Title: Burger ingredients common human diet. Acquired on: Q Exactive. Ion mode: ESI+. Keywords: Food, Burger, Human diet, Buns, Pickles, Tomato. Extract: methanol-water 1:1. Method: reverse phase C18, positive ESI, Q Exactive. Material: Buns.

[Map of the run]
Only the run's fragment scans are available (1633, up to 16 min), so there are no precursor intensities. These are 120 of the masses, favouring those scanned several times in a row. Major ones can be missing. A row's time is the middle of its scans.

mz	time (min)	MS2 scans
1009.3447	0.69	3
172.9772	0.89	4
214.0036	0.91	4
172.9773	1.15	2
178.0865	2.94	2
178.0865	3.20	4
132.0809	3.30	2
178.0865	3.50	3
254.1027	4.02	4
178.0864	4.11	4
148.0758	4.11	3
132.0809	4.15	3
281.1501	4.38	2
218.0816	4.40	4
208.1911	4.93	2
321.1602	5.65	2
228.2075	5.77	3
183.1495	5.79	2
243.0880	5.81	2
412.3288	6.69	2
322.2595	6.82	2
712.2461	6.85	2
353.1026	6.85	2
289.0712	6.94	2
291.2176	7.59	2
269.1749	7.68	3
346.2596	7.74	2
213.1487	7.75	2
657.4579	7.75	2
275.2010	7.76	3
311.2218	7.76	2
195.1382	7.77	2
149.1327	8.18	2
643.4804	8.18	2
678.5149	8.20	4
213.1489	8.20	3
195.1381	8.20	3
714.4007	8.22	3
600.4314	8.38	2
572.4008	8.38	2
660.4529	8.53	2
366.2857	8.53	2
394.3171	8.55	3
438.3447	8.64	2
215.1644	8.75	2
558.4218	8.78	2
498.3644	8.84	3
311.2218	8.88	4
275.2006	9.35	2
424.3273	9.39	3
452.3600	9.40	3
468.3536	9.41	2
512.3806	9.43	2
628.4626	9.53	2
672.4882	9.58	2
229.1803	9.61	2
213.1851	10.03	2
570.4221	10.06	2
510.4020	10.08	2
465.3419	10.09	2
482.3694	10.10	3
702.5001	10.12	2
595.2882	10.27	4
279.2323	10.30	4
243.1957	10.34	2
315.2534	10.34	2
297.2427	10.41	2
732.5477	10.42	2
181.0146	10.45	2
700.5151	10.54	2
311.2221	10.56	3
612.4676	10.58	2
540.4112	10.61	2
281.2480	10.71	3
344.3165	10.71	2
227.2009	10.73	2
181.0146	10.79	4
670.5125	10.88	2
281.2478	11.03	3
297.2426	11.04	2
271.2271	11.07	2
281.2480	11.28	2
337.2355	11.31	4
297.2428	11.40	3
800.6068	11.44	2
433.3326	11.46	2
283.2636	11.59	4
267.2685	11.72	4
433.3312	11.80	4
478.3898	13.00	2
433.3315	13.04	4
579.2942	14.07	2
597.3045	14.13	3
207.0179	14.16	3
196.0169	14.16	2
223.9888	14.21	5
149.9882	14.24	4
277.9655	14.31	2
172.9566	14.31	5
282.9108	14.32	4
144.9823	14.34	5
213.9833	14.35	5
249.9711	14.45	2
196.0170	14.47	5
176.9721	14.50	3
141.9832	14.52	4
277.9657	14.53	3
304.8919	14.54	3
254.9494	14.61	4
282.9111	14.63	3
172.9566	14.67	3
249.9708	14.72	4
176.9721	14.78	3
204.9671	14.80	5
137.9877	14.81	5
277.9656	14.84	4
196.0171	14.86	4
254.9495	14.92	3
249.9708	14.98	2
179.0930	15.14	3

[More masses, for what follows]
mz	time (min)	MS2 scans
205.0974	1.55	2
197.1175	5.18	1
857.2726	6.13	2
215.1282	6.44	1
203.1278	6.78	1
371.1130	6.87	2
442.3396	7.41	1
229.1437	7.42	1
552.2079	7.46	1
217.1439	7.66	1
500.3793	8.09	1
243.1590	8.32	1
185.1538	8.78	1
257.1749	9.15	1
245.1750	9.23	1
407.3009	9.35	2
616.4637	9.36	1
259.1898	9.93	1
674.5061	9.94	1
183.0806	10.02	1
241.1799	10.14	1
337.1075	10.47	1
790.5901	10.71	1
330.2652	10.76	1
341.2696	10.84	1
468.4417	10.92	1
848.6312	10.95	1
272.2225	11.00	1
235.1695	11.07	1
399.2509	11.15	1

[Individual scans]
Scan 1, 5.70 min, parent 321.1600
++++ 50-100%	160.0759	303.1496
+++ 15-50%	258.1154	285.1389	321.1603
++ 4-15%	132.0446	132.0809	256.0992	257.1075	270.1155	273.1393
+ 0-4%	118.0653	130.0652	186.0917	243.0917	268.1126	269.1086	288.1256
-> [M+H]+ of C20H20N2O2; best candidate, uncertain: OCCc1c(-c2[nH]c3ccccc3c2CCO)[nH]c2ccccc12. Confidence 0.53. Class: Indoles and derivatives.
Structure candidates for C20H20N2O2 [M+H]+, most likely first:
OCCc1c(-c2[nH]c3ccccc3c2CCO)[nH]c2ccccc12 (0.53)
CC(O)(c1[nH]c2ccccc2c1CCO)c1c[nH]c2ccccc12 (in silico) (0.03)
not listed (0.44)
Peaks:
321.1603 = C20H21N2O2+ precursor
303.1496 = C20H19N2O+ (H2O lost)
285.1389 = C20H17N2+ (2 H2O lost)
273.1393 = C19H17N2+ (CH4O2 lost)
270.1155 = C19H14N2+•
258.1154 = C18H14N2+•
257.1075 = C18H13N2+
160.0759 = C10H10NO+ (C10H11NO lost)
132.0809 = C9H10N+ (C11H11NO2 lost)
132.0446 = C8H6NO+ (C12H15NO lost)

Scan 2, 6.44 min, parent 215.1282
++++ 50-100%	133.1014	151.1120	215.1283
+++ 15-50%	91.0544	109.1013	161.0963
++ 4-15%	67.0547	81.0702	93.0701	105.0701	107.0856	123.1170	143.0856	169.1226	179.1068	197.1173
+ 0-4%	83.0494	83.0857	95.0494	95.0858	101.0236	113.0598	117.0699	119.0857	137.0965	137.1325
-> A weak lead: FA 11:2;O2, C11H18O4, [M+H]+. Confidence 0.61.
Peaks:
215.1283 = C11H19O4+ precursor
197.1173 = C11H17O3+ (H2O lost)
179.1068 = C11H15O2+ (2 H2O lost)
169.1226 = C10H17O2+ (CH2O2 lost)
161.0963 = C11H13O+ (3 H2O lost)
151.1120 = C10H15O+ (CH2O2 + H2O lost)
143.0856 = C11H11+
133.1014 = C10H13+
123.1170 = C9H15+ (C2H4O4 lost)
109.1013 = C8H13+ (C3H6O4 lost)
107.0856 = C8H11+ (C3H8O4 lost)
105.0701 = C8H9+
93.0701 = C7H9+ (C4H10O4 lost)
91.0544 = C7H7+
81.0702 = C6H9+ (C5H10O4 lost)
67.0547 = C5H7+ (C6H12O4 lost)

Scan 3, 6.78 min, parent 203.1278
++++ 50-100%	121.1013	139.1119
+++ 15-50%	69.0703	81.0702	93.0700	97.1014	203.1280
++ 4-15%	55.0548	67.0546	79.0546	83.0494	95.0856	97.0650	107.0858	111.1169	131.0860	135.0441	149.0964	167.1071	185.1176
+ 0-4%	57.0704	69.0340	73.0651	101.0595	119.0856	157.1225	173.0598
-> [M+H]+, C10H18O4, OC(=O)CCCCCCCCC(=O)O, Sebacic acid [level 2]. Compound class: Fatty Acyls.
Peaks:
203.1280 = C10H19O4+ precursor
149.0964 = C10H13O+ (3 H2O lost)
139.1119 = C9H15O+ (CH2O2 + H2O lost)
131.0860 = C10H11+
121.1013 = C9H13+
111.1169 = C8H15+ (C2H4O4 lost)
107.0858 = C8H11+
97.1014 = C7H13+ (C3H6O4 lost)
97.0650 = C6H9O+ (C4H10O3 lost)
95.0856 = C7H11+ (C3H8O4 lost)
93.0700 = C7H9+
83.0494 = C5H7O+ (C5H12O3 lost)
81.0702 = C6H9+ (C4H10O4 lost)
79.0546 = C6H7+
69.0703 = C5H9+ (C5H10O4 lost)
67.0546 = C5H7+ (C5H12O4 lost)
55.0548 = C4H7+ (C6H12O4 lost)

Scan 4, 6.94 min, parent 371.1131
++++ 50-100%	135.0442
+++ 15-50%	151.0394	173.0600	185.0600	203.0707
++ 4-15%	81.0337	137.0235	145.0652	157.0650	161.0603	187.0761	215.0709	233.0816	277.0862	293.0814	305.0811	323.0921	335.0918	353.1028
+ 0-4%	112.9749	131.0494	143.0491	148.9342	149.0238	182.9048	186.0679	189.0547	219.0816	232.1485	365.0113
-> [M+H]+ of C20H18O7; a weak lead is Oc1c(C2OCC3C(c4ccc5c(c4)OCO5)OCC23)ccc2c1OCO2 or something close to it. Confidence 0.51. Class: Furanoid lignans.
Peaks:
353.1028 = C20H17O6+ (H2O lost)
335.0918 = C20H15O5+ (2 H2O lost)
323.0921 = C19H15O5+ (CH4O2 lost)
305.0811 = C19H13O4+
293.0814 = C18H13O4+ (C2H6O3 lost)
277.0862 = C18H13O3+ (C2H6O4 lost)
233.0816 = C13H13O4+ (C7H6O3 lost)
215.0709 = C13H11O3+ (C7H8O4 lost)
203.0707 = C12H11O3+ (C8H8O4 lost)
187.0761 = C12H11O2+ (C8H8O5 lost)
185.0600 = C12H9O2+ (C8H10O5 lost)
173.0600 = C11H9O2+ (C9H10O5 lost)
161.0603 = C10H9O2+
157.0650 = C11H9O+
151.0394 = C8H7O3+
145.0652 = C10H9O+
137.0235 = C7H5O3+
135.0442 = C8H7O2+
81.0337 = C5H5O+

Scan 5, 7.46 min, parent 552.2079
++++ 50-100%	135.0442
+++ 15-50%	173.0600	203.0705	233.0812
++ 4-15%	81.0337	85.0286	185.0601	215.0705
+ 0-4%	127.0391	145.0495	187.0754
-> [M+NH4]+ of C26H30O12; a weak lead is COc1cc(OC2OCC3C(c4ccc5c(c4)OCO5)OCC23)ccc1OC1OC(CO)C(O)C(O)C1O or something close to it. Confidence 0.56.
Peaks:
233.0812 = C13H13O4+
215.0705 = C13H11O3+
203.0705 = C12H11O3+
185.0601 = C12H9O2+
173.0600 = C11H9O2+
135.0442 = C8H7O2+
85.0286 = C4H5O2+
81.0337 = C5H5O+

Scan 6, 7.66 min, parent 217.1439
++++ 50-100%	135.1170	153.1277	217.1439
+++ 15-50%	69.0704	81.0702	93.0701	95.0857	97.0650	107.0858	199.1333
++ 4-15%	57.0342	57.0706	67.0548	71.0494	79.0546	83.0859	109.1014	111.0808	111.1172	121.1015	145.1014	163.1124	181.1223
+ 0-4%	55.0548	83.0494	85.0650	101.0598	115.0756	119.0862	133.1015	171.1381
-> [M+H]+ of C11H20O4, probably Undecanedioic acid, O=C(O)CCCCCCCCCC(=O)O. Confidence 0.86.
Structure candidates for C11H20O4 [M+H]+, most likely first:
Undecanedioic acid, O=C(O)CCCCCCCCCC(=O)O (0.86)
not listed (0.14)
Peaks:
217.1439 = C11H21O4+ precursor
199.1333 = C11H19O3+ (H2O lost)
181.1223 = C11H17O2+ (2 H2O lost)
163.1124 = C11H15O+ (3 H2O lost)
153.1277 = C10H17O+ (CH2O2 + H2O lost)
145.1014 = C11H13+
135.1170 = C10H15+
121.1015 = C9H13+
111.1172 = C8H15+ (C3H6O4 lost)
111.0808 = C7H11O+ (C4H10O3 lost)
109.1014 = C8H13+ (C3H8O4 lost)
107.0858 = C8H11+
97.0650 = C6H9O+ (C5H12O3 lost)
95.0857 = C7H11+ (C4H10O4 lost)
93.0701 = C7H9+
83.0859 = C6H11+ (C5H10O4 lost)
81.0702 = C6H9+ (C5H12O4 lost)
79.0546 = C6H7+
71.0494 = C4H7O+ (C7H14O3 lost)
69.0704 = C5H9+ (C6H12O4 lost)
67.0548 = C5H7+ (C6H14O4 lost)
57.0706 = C4H9+ (C7H12O4 lost)
57.0342 = C3H5O+ (C8H16O3 lost)

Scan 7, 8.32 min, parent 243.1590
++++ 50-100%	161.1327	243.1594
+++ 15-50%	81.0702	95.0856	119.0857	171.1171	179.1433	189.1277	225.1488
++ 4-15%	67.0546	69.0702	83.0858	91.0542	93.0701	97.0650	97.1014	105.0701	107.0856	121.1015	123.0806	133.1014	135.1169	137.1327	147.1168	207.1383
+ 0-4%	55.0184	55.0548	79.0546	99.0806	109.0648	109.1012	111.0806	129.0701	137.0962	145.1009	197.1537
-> A weak lead: FA 13:2;O2, C13H22O4, [M+H]+. Confidence 0.51.
Peaks:
243.1594 = C13H23O4+ precursor
225.1488 = C13H21O3+ (H2O lost)
207.1383 = C13H19O2+ (2 H2O lost)
189.1277 = C13H17O+ (3 H2O lost)
179.1433 = C12H19O+ (CH2O2 + H2O lost)
171.1171 = C13H15+
161.1327 = C12H17+
147.1168 = C11H15+
137.1327 = C10H17+ (C3H6O4 lost)
135.1169 = C10H15+ (C3H8O4 lost)
133.1014 = C10H13+
123.0806 = C8H11O+ (C5H12O3 lost)
121.1015 = C9H13+ (C4H10O4 lost)
119.0857 = C9H11+
111.0806 = C7H11O+ (C6H12O3 lost)
109.0648 = C7H9O+ (C6H14O3 lost)
107.0856 = C8H11+ (C5H12O4 lost)
105.0701 = C8H9+
97.1014 = C7H13+ (C6H10O4 lost)
97.0650 = C6H9O+ (C7H14O3 lost)
95.0856 = C7H11+ (C6H12O4 lost)
93.0701 = C7H9+ (C6H14O4 lost)
91.0542 = C7H7+
83.0858 = C6H11+ (C7H12O4 lost)
81.0702 = C6H9+ (C7H14O4 lost)
79.0546 = C6H7+ (C7H16O4 lost)
69.0702 = C5H9+ (C8H14O4 lost)
67.0546 = C5H7+ (C8H16O4 lost)
55.0548 = C4H7+ (C9H16O4 lost)

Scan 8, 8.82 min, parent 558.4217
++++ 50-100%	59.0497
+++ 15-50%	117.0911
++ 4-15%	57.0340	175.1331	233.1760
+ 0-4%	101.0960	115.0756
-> C27H56O10, seen as [M+NH4]+; assigned to PPG (9), CC(O)COC(C)COC(C)COC(C)COC(C)COC(C)COC(C)COC(C)COC(C)CO. Confidence 0.97. Class: Organooxygen compounds.
Structure candidates for C27H56O10 [M+NH4]+, most likely first:
PPG (9), CC(O)COC(C)COC(C)COC(C)COC(C)COC(C)COC(C)COC(C)COC(C)CO (0.97)
not listed (0.03)
Peaks:
233.1760 = C12H25O4+
175.1331 = C9H19O3+
117.0911 = C6H13O2+
59.0497 = C3H7O+
57.0340 = C3H5O+

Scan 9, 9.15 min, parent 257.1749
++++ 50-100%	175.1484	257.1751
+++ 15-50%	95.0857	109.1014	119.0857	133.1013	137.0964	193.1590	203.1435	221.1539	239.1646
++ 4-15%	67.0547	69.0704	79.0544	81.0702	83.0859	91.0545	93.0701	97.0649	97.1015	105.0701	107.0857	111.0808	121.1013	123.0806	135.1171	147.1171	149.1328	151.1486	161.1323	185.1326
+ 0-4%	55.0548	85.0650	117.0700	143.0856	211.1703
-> A weak lead: FA 14:2;O2, C14H24O4, [M+H]+. Confidence 0.66.
Peaks:
257.1751 = C14H25O4+ precursor
239.1646 = C14H23O3+ (H2O lost)
221.1539 = C14H21O2+ (2 H2O lost)
211.1703 = C13H23O2+ (CH2O2 lost)
203.1435 = C14H19O+ (3 H2O lost)
193.1590 = C13H21O+ (CH2O2 + H2O lost)
185.1326 = C14H17+
175.1484 = C13H19+
161.1323 = C12H17+
151.1486 = C11H19+ (C3H6O4 lost)
149.1328 = C11H17+ (C3H8O4 lost)
147.1171 = C11H15+
143.0856 = C11H11+
137.0964 = C9H13O+ (C5H12O3 lost)
135.1171 = C10H15+ (C4H10O4 lost)
133.1013 = C10H13+
123.0806 = C8H11O+ (C6H14O3 lost)
121.1013 = C9H13+ (C5H12O4 lost)
119.0857 = C9H11+
117.0700 = C9H9+
111.0808 = C7H11O+ (C7H14O3 lost)
109.1014 = C8H13+ (C6H12O4 lost)
107.0857 = C8H11+ (C6H14O4 lost)
105.0701 = C8H9+
97.1015 = C7H13+ (C7H12O4 lost)
97.0649 = C6H9O+ (C8H16O3 lost)
95.0857 = C7H11+ (C7H14O4 lost)
93.0701 = C7H9+ (C7H16O4 lost)
91.0545 = C7H7+
85.0650 = C5H9O+ (C9H16O3 lost)
83.0859 = C6H11+ (C8H14O4 lost)
81.0702 = C6H9+ (C8H16O4 lost)
79.0544 = C6H7+ (C8H18O4 lost)
69.0704 = C5H9+ (C9H16O4 lost)
67.0547 = C5H7+ (C9H18O4 lost)
55.0548 = C4H7+

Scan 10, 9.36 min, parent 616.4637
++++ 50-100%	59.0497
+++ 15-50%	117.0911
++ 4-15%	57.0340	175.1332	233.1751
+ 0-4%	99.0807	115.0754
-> [M+NH4]+ of C30H62O11, probably PPG (10), CC(O)COC(C)COC(C)COC(C)COC(C)COC(C)COC(C)COC(C)COC(C)COC(C)CO. Confidence 0.81. Class: Organooxygen compounds.
Structure candidates for C30H62O11 [M+NH4]+, most likely first:
PPG (10), CC(O)COC(C)COC(C)COC(C)COC(C)COC(C)COC(C)COC(C)COC(C)COC(C)CO (0.81)
CC(O)COC(C)COC(C)COC(C)COC(C)COCC(C)OCC(C)OCC(C)OCC(C)OCC(C)O (0.06)
not listed (0.13)
Peaks:
233.1751 = C12H25O4+
175.1332 = C9H19O3+
117.0911 = C6H13O2+
59.0497 = C3H7O+
57.0340 = C3H5O+

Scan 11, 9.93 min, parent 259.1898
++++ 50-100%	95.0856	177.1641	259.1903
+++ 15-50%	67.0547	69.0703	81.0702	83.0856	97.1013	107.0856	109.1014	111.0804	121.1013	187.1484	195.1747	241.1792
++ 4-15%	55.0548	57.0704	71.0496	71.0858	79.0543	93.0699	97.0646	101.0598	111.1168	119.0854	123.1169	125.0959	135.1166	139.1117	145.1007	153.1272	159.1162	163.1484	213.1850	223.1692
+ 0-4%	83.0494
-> Likely Tetradecanedioic acid, O=C(O)CCCCCCCCCCCCC(=O)O or a close isomer (C14H26O4, [M+H]+). Confidence 0.71. Class: Fatty Acyls.
Peaks:
259.1903 = C14H27O4+ precursor
241.1792 = C14H25O3+ (H2O lost)
223.1692 = C14H23O2+ (2 H2O lost)
213.1850 = C13H25O2+ (CH2O2 lost)
195.1747 = C13H23O+ (CH2O2 + H2O lost)
187.1484 = C14H19+
177.1641 = C13H21+
163.1484 = C12H19+
159.1162 = C12H15+
153.1272 = C10H17O+ (C4H10O3 lost)
145.1007 = C11H13+
139.1117 = C9H15O+ (C5H12O3 lost)
135.1166 = C10H15+
125.0959 = C8H13O+ (C6H14O3 lost)
123.1169 = C9H15+ (C5H12O4 lost)
121.1013 = C9H13+
119.0854 = C9H11+
111.1168 = C8H15+ (C6H12O4 lost)
111.0804 = C7H11O+ (C7H16O3 lost)
109.1014 = C8H13+ (C6H14O4 lost)
107.0856 = C8H11+
101.0598 = C5H9O2+ (C9H18O2 lost)
97.1013 = C7H13+ (C7H14O4 lost)
97.0646 = C6H9O+ (C8H18O3 lost)
95.0856 = C7H11+ (C7H16O4 lost)
93.0699 = C7H9+
83.0856 = C6H11+ (C8H16O4 lost)
83.0494 = C5H7O+ (C9H20O3 lost)
81.0702 = C6H9+ (C8H18O4 lost)
79.0543 = C6H7+
71.0858 = C5H11+ (C9H16O4 lost)
71.0496 = C4H7O+ (C10H20O3 lost)
69.0703 = C5H9+ (C9H18O4 lost)
67.0547 = C5H7+ (C9H20O4 lost)
57.0704 = C4H9+
55.0548 = C4H7+

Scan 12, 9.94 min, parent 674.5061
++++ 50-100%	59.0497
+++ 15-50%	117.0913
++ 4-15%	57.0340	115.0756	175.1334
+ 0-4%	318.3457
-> C33H68O12, seen as [M+NH4]+; assigned to PPG (11), CC(O)COC(C)COC(C)COC(C)COC(C)COC(C)COC(C)COC(C)COC(C)COC(C)COC(C)CO. Confidence 0.94. Class: Organooxygen compounds.
Structure candidates for C33H68O12 [M+NH4]+, most likely first:
PPG (11), CC(O)COC(C)COC(C)COC(C)COC(C)COC(C)COC(C)COC(C)COC(C)COC(C)COC(C)CO (0.94)
not listed (0.06)
Peaks:
175.1334 = C9H19O3+
117.0913 = C6H13O2+
115.0756 = C6H11O2+
59.0497 = C3H7O+
57.0340 = C3H5O+

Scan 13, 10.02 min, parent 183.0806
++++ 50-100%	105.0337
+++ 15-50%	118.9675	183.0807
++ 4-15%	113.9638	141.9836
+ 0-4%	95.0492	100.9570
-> [M+H]+ of C13H10O, probably Benzophenone, O=C(c1ccccc1)c1ccccc1. Confidence 0.88. Class: Benzene and substituted derivatives.
Structure candidates for C13H10O [M+H]+, most likely first:
Benzophenone, O=C(c1ccccc1)c1ccccc1 (0.88)
not listed (0.12)
Peaks:
183.0807 = C13H11O+ precursor
105.0337 = C7H5O+ benzoyl

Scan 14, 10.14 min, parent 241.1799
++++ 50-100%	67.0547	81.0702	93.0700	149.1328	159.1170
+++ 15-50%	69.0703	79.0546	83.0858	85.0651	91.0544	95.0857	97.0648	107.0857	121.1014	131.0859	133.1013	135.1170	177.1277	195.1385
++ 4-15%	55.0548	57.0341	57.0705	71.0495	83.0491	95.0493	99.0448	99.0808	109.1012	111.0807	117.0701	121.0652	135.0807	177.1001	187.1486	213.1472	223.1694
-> A weak lead: FA 12:2;O ethyl ester, C14H24O3, [M+H]+. Confidence 0.57.
Peaks:
223.1694 = C14H23O2+ (H2O lost)
195.1385 = C12H19O2+ (C2H6O lost)
187.1486 = C14H19+ (3 H2O lost)
177.1277 = C12H17O+
159.1170 = C12H15+
149.1328 = C11H17+ (C3H8O3 lost)
135.1170 = C10H15+ (C4H10O3 lost)
131.0859 = C10H11+
121.1014 = C9H13+ (C5H12O3 lost)
121.0652 = C8H9O+
117.0701 = C9H9+
111.0807 = C7H11O+ (C7H14O2 lost)
109.1012 = C8H13+ (C6H12O3 lost)
107.0857 = C8H11+ (C6H14O3 lost)
99.0808 = C6H11O+ (C8H14O2 lost)
99.0448 = C5H7O2+ (C9H18O lost)
97.0648 = C6H9O+ (C8H16O2 lost)
95.0857 = C7H11+ (C7H14O3 lost)
95.0493 = C6H7O+ (C8H18O2 lost)
93.0700 = C7H9+ (C7H16O3 lost)
91.0544 = C7H7+
85.0651 = C5H9O+ (C9H16O2 lost)
83.0858 = C6H11+ (C8H14O3 lost)
83.0491 = C5H7O+ (C9H18O2 lost)
81.0702 = C6H9+ (C8H16O3 lost)
79.0546 = C6H7+ (C8H18O3 lost)
71.0495 = C4H7O+ (C10H18O2 lost)
69.0703 = C5H9+ (C9H16O3 lost)
67.0547 = C5H7+ (C9H18O3 lost)
57.0705 = C4H9+ (C10H16O3 lost)
57.0341 = C3H5O+ (C11H20O2 lost)
55.0548 = C4H7+ (C10H18O3 lost)

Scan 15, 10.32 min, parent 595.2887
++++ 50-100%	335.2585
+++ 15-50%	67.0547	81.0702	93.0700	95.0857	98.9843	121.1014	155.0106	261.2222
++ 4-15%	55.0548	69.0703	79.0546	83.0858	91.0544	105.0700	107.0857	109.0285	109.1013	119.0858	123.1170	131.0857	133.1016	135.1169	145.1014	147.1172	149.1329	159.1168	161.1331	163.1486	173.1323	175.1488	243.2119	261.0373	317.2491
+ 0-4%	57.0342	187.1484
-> Probably LPI 18:3, C27H47O12P, as [M+H]+. Confidence 0.70.
Peaks:
335.2585 = C21H35O3+
317.2491 = C21H33O2+
261.2222 = C18H29O+
261.0373 = C6H14O9P+
243.2119 = C18H27+
175.1488 = C13H19+
173.1323 = C13H17+
163.1486 = C12H19+
161.1331 = C12H17+
159.1168 = C12H15+
155.0106 = C3H8O5P+
149.1329 = C11H17+
147.1172 = C11H15+
145.1014 = C11H13+
135.1169 = C10H15+
133.1016 = C10H13+
131.0857 = C10H11+
123.1170 = C9H15+
121.1014 = C9H13+
119.0858 = C9H11+
109.1013 = C8H13+
109.0285 = C6H5O2+
107.0857 = C8H11+
105.0700 = C8H9+
98.9843 = H4O4P+
95.0857 = C7H11+
93.0700 = C7H9+
91.0544 = C7H7+
83.0858 = C6H11+
81.0702 = C6H9+
79.0546 = C6H7+
69.0703 = C5H9+
67.0547 = C5H7+
55.0548 = C4H7+

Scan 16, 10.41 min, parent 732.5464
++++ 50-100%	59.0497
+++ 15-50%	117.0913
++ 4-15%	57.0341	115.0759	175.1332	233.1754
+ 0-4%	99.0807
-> C36H74O13, seen as [M+NH4]+; assigned to PPG (12), CC(O)COC(C)COC(C)COC(C)COC(C)COC(C)COC(C)COC(C)COC(C)COC(C)COC(C)COC(C)CO. Confidence 0.95. Class: Organooxygen compounds.
Structure candidates for C36H74O13 [M+NH4]+, most likely first:
PPG (12), CC(O)COC(C)COC(C)COC(C)COC(C)COC(C)COC(C)COC(C)COC(C)COC(C)COC(C)COC(C)CO (0.95)
not listed (0.05)
Peaks:
233.1754 = C12H25O4+
175.1332 = C9H19O3+
117.0913 = C6H13O2+
115.0759 = C6H11O2+
59.0497 = C3H7O+
57.0341 = C3H5O+

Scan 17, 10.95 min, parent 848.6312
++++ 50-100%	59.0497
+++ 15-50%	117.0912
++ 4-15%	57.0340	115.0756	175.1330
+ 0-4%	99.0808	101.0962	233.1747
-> [M+NH4]+ of C42H86O15, probably CC(O)COC(C)COC(C)COC(C)COC(C)COC(C)COC(C)COC(C)COC(C)COC(C)COC(C)COC(C)COC(C)COC(C)CO. Confidence 0.80. Class: Organooxygen compounds.
Structure candidates for C42H86O15 [M+NH4]+, most likely first:
CC(O)COC(C)COC(C)COC(C)COC(C)COC(C)COC(C)COC(C)COC(C)COC(C)COC(C)COC(C)COC(C)COC(C)CO (0.80)
not listed (0.20)
Peaks:
175.1330 = C9H19O3+
117.0912 = C6H13O2+
115.0756 = C6H11O2+
59.0497 = C3H7O+
57.0340 = C3H5O+

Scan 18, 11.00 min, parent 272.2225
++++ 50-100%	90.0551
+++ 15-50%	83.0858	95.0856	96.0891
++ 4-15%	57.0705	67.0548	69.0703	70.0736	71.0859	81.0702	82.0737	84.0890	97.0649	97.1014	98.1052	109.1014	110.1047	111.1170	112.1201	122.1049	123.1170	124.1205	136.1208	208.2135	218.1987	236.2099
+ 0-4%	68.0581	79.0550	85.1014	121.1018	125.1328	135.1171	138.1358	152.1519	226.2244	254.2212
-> A weak lead: FA 12:0 amide of alanine, C15H29NO3, [M+H]+. Confidence 0.59.
Peaks:
123.1170 = C9H15+ (C6H15NO3 lost)
111.1170 = C8H15+ (C7H15NO3 lost)
109.1014 = C8H13+ (C7H17NO3 lost)
97.1014 = C7H13+ (C8H17NO3 lost)
97.0649 = C6H9O+ (C9H21NO2 lost)
95.0856 = C7H11+ (C8H19NO3 lost)
90.0551 = C3H8NO2+ (C12H22O lost)
83.0858 = C6H11+ (C9H19NO3 lost)
81.0702 = C6H9+ (C9H21NO3 lost)
71.0859 = C5H11+
69.0703 = C5H9+
67.0548 = C5H7+
57.0705 = C4H9+

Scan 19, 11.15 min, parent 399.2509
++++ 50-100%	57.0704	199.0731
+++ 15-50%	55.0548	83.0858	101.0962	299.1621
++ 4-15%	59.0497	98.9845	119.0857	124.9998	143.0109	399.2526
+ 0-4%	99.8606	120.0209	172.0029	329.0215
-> C18H39O7P, seen as [M+H]+; assigned to Tri(butoxyethyl)phosphate, CCCCOCCOP(=O)(OCCOCCCC)OCCOCCCC. Confidence 0.97. Class: Organic phosphoric acids and derivatives.
Structure candidates for C18H39O7P [M+H]+, most likely first:
Tri(butoxyethyl)phosphate, CCCCOCCOP(=O)(OCCOCCCC)OCCOCCCC (0.97)
not listed (0.03)
Peaks:
399.2526 = C18H40O7P+ precursor
299.1621 = C12H28O6P+ (C6H12O lost)
199.0731 = C6H16O5P+
143.0109 = C2H8O5P+
124.9998 = C2H6O4P+
119.0857 = C9H11+
101.0962 = C6H13O+
98.9845 = H4O4P+
83.0858 = C6H11+
59.0497 = C3H7O+
57.0704 = C4H9+
55.0548 = C4H7+

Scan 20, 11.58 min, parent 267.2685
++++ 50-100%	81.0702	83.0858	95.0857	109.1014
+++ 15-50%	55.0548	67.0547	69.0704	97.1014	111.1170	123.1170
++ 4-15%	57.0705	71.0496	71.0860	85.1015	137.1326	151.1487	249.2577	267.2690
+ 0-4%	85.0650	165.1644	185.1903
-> A weak lead: FOH 18:2, C18H34O, [M+H]+. Confidence 0.53.
Peaks:
267.2690 = C18H35O+ precursor
249.2577 = C18H33+ (H2O lost)
151.1487 = C11H19+ (C7H16O lost)
137.1326 = C10H17+ (C8H18O lost)
123.1170 = C9H15+ (C9H20O lost)
111.1170 = C8H15+ (C10H20O lost)
109.1014 = C8H13+ (C10H22O lost)
97.1014 = C7H13+ (C11H22O lost)
95.0857 = C7H11+ (C11H24O lost)
85.1015 = C6H13+ (C12H22O lost)
83.0858 = C6H11+ (C12H24O lost)
81.0702 = C6H9+ (C12H26O lost)
71.0860 = C5H11+ (C13H24O lost)
71.0496 = C4H7O+ (C14H28 lost)
69.0704 = C5H9+ (C13H26O lost)
67.0547 = C5H7+
57.0705 = C4H9+
55.0548 = C4H7+

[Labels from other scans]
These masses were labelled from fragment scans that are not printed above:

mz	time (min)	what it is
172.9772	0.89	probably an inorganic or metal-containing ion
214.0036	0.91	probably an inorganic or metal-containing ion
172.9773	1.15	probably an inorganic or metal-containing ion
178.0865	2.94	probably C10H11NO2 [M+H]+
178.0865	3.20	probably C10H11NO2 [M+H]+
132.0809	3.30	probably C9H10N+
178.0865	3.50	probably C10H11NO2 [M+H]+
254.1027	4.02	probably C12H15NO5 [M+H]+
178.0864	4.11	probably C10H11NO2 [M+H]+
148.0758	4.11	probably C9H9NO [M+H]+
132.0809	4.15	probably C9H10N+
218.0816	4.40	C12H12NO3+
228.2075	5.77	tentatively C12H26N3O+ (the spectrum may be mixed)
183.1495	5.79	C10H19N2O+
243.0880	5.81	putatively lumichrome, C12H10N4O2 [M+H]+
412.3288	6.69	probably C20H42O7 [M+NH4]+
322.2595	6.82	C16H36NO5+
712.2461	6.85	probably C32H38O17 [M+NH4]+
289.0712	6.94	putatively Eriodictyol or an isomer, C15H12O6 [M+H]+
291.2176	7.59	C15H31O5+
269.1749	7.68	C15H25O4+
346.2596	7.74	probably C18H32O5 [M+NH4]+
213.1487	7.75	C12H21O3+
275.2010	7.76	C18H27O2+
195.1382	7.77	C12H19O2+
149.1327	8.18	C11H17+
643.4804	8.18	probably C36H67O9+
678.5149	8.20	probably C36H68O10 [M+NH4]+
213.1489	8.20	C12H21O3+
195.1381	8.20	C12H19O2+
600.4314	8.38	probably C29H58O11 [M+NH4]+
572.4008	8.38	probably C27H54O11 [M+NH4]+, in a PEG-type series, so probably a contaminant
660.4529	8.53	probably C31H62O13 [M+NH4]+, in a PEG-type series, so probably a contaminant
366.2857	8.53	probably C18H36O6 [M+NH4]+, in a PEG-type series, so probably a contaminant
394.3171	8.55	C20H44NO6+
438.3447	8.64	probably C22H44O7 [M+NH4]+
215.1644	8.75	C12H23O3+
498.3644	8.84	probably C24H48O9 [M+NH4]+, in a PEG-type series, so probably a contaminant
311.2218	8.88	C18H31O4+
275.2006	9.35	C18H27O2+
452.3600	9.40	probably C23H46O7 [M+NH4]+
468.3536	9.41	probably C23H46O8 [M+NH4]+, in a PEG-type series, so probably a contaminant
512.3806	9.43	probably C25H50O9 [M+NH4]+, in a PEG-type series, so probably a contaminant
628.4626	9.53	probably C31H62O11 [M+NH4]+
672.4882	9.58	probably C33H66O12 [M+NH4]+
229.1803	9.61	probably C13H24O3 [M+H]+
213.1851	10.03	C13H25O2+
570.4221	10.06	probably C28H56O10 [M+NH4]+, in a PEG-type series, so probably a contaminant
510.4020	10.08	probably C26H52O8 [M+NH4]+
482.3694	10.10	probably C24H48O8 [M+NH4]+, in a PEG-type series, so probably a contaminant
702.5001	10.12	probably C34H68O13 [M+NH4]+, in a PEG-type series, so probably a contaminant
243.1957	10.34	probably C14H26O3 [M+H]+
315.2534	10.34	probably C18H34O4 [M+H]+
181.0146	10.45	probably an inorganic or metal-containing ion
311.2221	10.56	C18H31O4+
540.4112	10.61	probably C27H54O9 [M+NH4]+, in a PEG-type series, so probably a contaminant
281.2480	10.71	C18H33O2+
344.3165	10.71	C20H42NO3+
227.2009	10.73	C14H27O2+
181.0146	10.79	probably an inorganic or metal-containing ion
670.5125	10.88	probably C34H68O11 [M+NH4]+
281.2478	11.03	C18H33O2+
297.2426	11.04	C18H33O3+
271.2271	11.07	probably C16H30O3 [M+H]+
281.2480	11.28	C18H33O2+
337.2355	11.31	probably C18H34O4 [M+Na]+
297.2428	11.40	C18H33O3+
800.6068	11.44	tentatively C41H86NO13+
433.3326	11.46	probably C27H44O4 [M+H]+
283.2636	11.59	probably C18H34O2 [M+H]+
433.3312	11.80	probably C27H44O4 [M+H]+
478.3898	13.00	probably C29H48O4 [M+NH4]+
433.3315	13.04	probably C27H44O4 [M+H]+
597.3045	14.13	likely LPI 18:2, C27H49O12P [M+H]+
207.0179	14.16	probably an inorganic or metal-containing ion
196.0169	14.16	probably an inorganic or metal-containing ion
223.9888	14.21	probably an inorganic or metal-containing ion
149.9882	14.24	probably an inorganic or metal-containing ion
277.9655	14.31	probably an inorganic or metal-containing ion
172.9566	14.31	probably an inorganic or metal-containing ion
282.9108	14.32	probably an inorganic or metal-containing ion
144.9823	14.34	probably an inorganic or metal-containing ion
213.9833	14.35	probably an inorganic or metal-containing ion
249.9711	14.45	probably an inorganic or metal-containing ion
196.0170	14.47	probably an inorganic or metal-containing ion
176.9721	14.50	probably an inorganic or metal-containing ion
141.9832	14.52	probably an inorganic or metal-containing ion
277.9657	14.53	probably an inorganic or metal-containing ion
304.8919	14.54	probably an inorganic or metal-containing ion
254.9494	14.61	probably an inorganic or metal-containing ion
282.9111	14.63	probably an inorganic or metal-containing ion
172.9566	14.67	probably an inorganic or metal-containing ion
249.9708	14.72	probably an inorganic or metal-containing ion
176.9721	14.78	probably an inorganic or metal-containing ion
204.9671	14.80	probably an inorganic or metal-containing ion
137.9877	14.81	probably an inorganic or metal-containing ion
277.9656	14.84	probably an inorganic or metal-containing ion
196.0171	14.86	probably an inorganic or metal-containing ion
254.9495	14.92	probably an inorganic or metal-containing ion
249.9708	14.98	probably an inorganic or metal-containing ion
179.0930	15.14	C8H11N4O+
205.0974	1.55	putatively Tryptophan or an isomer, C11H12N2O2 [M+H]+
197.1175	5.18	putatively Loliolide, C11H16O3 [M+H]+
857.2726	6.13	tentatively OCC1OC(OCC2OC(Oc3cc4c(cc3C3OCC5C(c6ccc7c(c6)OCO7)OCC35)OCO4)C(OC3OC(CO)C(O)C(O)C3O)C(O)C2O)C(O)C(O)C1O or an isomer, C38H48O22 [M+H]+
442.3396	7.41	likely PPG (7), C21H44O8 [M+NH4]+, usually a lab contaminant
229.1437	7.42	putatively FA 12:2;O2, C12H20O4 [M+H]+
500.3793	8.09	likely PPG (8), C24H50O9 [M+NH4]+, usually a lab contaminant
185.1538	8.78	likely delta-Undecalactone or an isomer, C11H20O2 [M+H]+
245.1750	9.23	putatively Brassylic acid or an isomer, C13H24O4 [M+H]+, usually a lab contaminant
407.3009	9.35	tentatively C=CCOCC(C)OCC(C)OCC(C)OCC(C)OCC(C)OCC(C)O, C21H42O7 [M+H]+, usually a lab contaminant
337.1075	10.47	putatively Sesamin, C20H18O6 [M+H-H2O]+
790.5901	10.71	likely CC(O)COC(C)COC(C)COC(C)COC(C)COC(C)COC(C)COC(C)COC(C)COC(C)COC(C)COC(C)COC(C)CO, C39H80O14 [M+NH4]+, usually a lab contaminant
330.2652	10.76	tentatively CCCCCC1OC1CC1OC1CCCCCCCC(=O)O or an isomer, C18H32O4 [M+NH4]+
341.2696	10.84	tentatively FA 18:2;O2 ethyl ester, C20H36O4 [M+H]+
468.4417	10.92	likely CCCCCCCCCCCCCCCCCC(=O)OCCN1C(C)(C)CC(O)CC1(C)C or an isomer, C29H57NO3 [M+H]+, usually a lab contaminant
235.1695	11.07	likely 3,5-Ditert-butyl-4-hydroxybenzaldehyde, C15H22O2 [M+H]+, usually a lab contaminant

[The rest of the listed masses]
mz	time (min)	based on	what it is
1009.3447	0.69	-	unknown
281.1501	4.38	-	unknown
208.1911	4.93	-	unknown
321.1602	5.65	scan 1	tentatively OCCc1c(-c2[nH]c3ccccc3c2CCO)[nH]c2ccccc12, C20H20N2O2 [M+H]+
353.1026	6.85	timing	probably [M+H-H2O]+ of the molecule that gives 371.1130 (C20H18O7)
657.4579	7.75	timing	probably [2M+H]+ of the molecule that gives 346.2596 (C18H32O5)
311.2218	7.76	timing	probably [M+H-H2O]+ of the molecule that gives 346.2596 (C18H32O5)
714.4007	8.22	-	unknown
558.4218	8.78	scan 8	PPG (9), C27H56O10 [M+NH4]+, usually a lab contaminant
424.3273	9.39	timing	probably [M+NH4]+ of the molecule that gives 407.3009 (tentatively C=CCOCC(C)OCC(C)OCC(C)OCC(C)OCC(C)OCC(C)O), usually a lab contaminant
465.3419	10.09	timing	probably [M+H]+ of the molecule that gives 482.3694 (C24H48O8), in a PEG-type series, so probably a contaminant
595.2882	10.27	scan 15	likely LPI 18:3, C27H47O12P [M+H]+
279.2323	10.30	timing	probably [M+H-2H2O]+ of the molecule that gives 315.2534 (C18H34O4)
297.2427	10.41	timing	probably [M+H-H2O]+ of the molecule that gives 315.2534 (C18H34O4)
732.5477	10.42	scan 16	PPG (12), C36H74O13 [M+NH4]+, usually a lab contaminant
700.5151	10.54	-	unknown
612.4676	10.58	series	likely a PEG-type polymer or detergent, one of a series 44.026 Da apart in neutral mass
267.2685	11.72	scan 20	tentatively FOH 18:2, C18H34O [M+H]+
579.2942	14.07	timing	probably [M+H-H2O]+ of the molecule that gives 597.3045 (likely LPI 18:2)
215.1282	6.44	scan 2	tentatively FA 11:2;O2, C11H18O4 [M+H]+
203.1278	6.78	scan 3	putatively Sebacic acid, C10H18O4 [M+H]+
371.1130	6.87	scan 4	tentatively Oc1c(C2OCC3C(c4ccc5c(c4)OCO5)OCC23)ccc2c1OCO2 or an isomer, C20H18O7 [M+H]+
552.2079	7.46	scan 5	tentatively COc1cc(OC2OCC3C(c4ccc5c(c4)OCO5)OCC23)ccc1OC1OC(CO)C(O)C(O)C1O or an isomer, C26H30O12 [M+NH4]+
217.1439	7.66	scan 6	likely Undecanedioic acid, C11H20O4 [M+H]+
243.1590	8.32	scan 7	tentatively FA 13:2;O2, C13H22O4 [M+H]+
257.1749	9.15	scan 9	tentatively FA 14:2;O2, C14H24O4 [M+H]+
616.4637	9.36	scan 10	likely PPG (10), C30H62O11 [M+NH4]+, usually a lab contaminant
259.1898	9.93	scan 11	likely Tetradecanedioic acid or an isomer, C14H26O4 [M+H]+
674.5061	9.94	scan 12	PPG (11), C33H68O12 [M+NH4]+, usually a lab contaminant
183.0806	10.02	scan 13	likely Benzophenone, C13H10O [M+H]+, usually a lab contaminant
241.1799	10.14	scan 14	tentatively FA 12:2;O ethyl ester, C14H24O3 [M+H]+
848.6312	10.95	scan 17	likely CC(O)COC(C)COC(C)COC(C)COC(C)COC(C)COC(C)COC(C)COC(C)COC(C)COC(C)COC(C)COC(C)COC(C)CO, C42H86O15 [M+NH4]+, usually a lab contaminant
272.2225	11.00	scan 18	tentatively FA 12:0 amide of alanine, C15H29NO3 [M+H]+
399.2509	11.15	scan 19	Tri(butoxyethyl)phosphate, C18H39O7P [M+H]+, usually a lab contaminant

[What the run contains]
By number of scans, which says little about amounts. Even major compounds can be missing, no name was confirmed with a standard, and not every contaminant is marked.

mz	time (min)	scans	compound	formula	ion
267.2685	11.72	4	tentatively FOH 18:2	C18H34O	[M+H]+
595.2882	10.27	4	likely LPI 18:3	C27H47O12P	[M+H]+
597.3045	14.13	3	likely LPI 18:2	C27H49O12P	[M+H]+
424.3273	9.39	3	tentatively C=CCOCC(C)OCC(C)OCC(C)OCC(C)OCC(C)OCC(C)O, usually a lab contaminant	C21H42O7	probably [M+NH4]+
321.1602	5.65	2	tentatively OCCc1c(-c2[nH]c3ccccc3c2CCO)[nH]c2ccccc12	C20H20N2O2	[M+H]+
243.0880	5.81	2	putatively lumichrome	C12H10N4O2	[M+H]+
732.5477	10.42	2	PPG (12), usually a lab contaminant	C36H74O13	[M+NH4]+
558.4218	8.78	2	PPG (9), usually a lab contaminant	C27H56O10	[M+NH4]+
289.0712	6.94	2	putatively Eriodictyol or an isomer	C15H12O6	[M+H]+
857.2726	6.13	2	tentatively OCC1OC(OCC2OC(Oc3cc4c(cc3C3OCC5C(c6ccc7c(c6)OCO7)OCC35)OCO4)C(OC3OC(CO)C(O)C(O)C3O)C(O)C2O)C(O)C(O)C1O or an isomer	C38H48O22	[M+H]+
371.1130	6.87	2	tentatively Oc1c(C2OCC3C(c4ccc5c(c4)OCO5)OCC23)ccc2c1OCO2 or an isomer	C20H18O7	[M+H]+
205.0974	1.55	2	putatively Tryptophan or an isomer	C11H12N2O2	[M+H]+
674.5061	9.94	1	PPG (11), usually a lab contaminant	C33H68O12	[M+NH4]+
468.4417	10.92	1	likely CCCCCCCCCCCCCCCCCC(=O)OCCN1C(C)(C)CC(O)CC1(C)C or an isomer, usually a lab contaminant	C29H57NO3	[M+H]+
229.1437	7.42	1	putatively FA 12:2;O2	C12H20O4	[M+H]+
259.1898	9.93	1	likely Tetradecanedioic acid or an isomer	C14H26O4	[M+H]+
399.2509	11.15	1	Tri(butoxyethyl)phosphate, usually a lab contaminant	C18H39O7P	[M+H]+
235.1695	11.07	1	likely 3,5-Ditert-butyl-4-hydroxybenzaldehyde, usually a lab contaminant	C15H22O2	[M+H]+
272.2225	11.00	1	tentatively FA 12:0 amide of alanine	C15H29NO3	[M+H]+
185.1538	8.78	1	likely delta-Undecalactone or an isomer	C11H20O2	[M+H]+
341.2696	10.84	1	tentatively FA 18:2;O2 ethyl ester	C20H36O4	[M+H]+
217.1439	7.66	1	likely Undecanedioic acid	C11H20O4	[M+H]+
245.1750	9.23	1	putatively Brassylic acid or an isomer, usually a lab contaminant	C13H24O4	[M+H]+
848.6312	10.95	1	likely CC(O)COC(C)COC(C)COC(C)COC(C)COC(C)COC(C)COC(C)COC(C)COC(C)COC(C)COC(C)COC(C)COC(C)CO, usually a lab contaminant	C42H86O15	[M+NH4]+
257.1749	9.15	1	tentatively FA 14:2;O2	C14H24O4	[M+H]+
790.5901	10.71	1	likely CC(O)COC(C)COC(C)COC(C)COC(C)COC(C)COC(C)COC(C)COC(C)COC(C)COC(C)COC(C)COC(C)CO, usually a lab contaminant	C39H80O14	[M+NH4]+
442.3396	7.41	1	likely PPG (7), usually a lab contaminant	C21H44O8	[M+NH4]+
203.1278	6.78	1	putatively Sebacic acid	C10H18O4	[M+H]+
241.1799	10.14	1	tentatively FA 12:2;O ethyl ester	C14H24O3	[M+H]+
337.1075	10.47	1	putatively Sesamin	C20H18O6	[M+H-H2O]+
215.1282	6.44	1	tentatively FA 11:2;O2	C11H18O4	[M+H]+
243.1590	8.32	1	tentatively FA 13:2;O2	C13H22O4	[M+H]+
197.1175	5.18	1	putatively Loliolide	C11H16O3	[M+H]+
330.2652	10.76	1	tentatively CCCCCC1OC1CC1OC1CCCCCCCC(=O)O or an isomer	C18H32O4	[M+NH4]+
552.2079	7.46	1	tentatively COc1cc(OC2OCC3C(c4ccc5c(c4)OCO5)OCC23)ccc1OC1OC(CO)C(O)C(O)C1O or an isomer	C26H30O12	[M+NH4]+
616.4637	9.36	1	likely PPG (10), usually a lab contaminant	C30H62O11	[M+NH4]+
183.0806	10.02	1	likely Benzophenone, usually a lab contaminant	C13H10O	[M+H]+
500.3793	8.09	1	likely PPG (8), usually a lab contaminant	C24H50O9	[M+NH4]+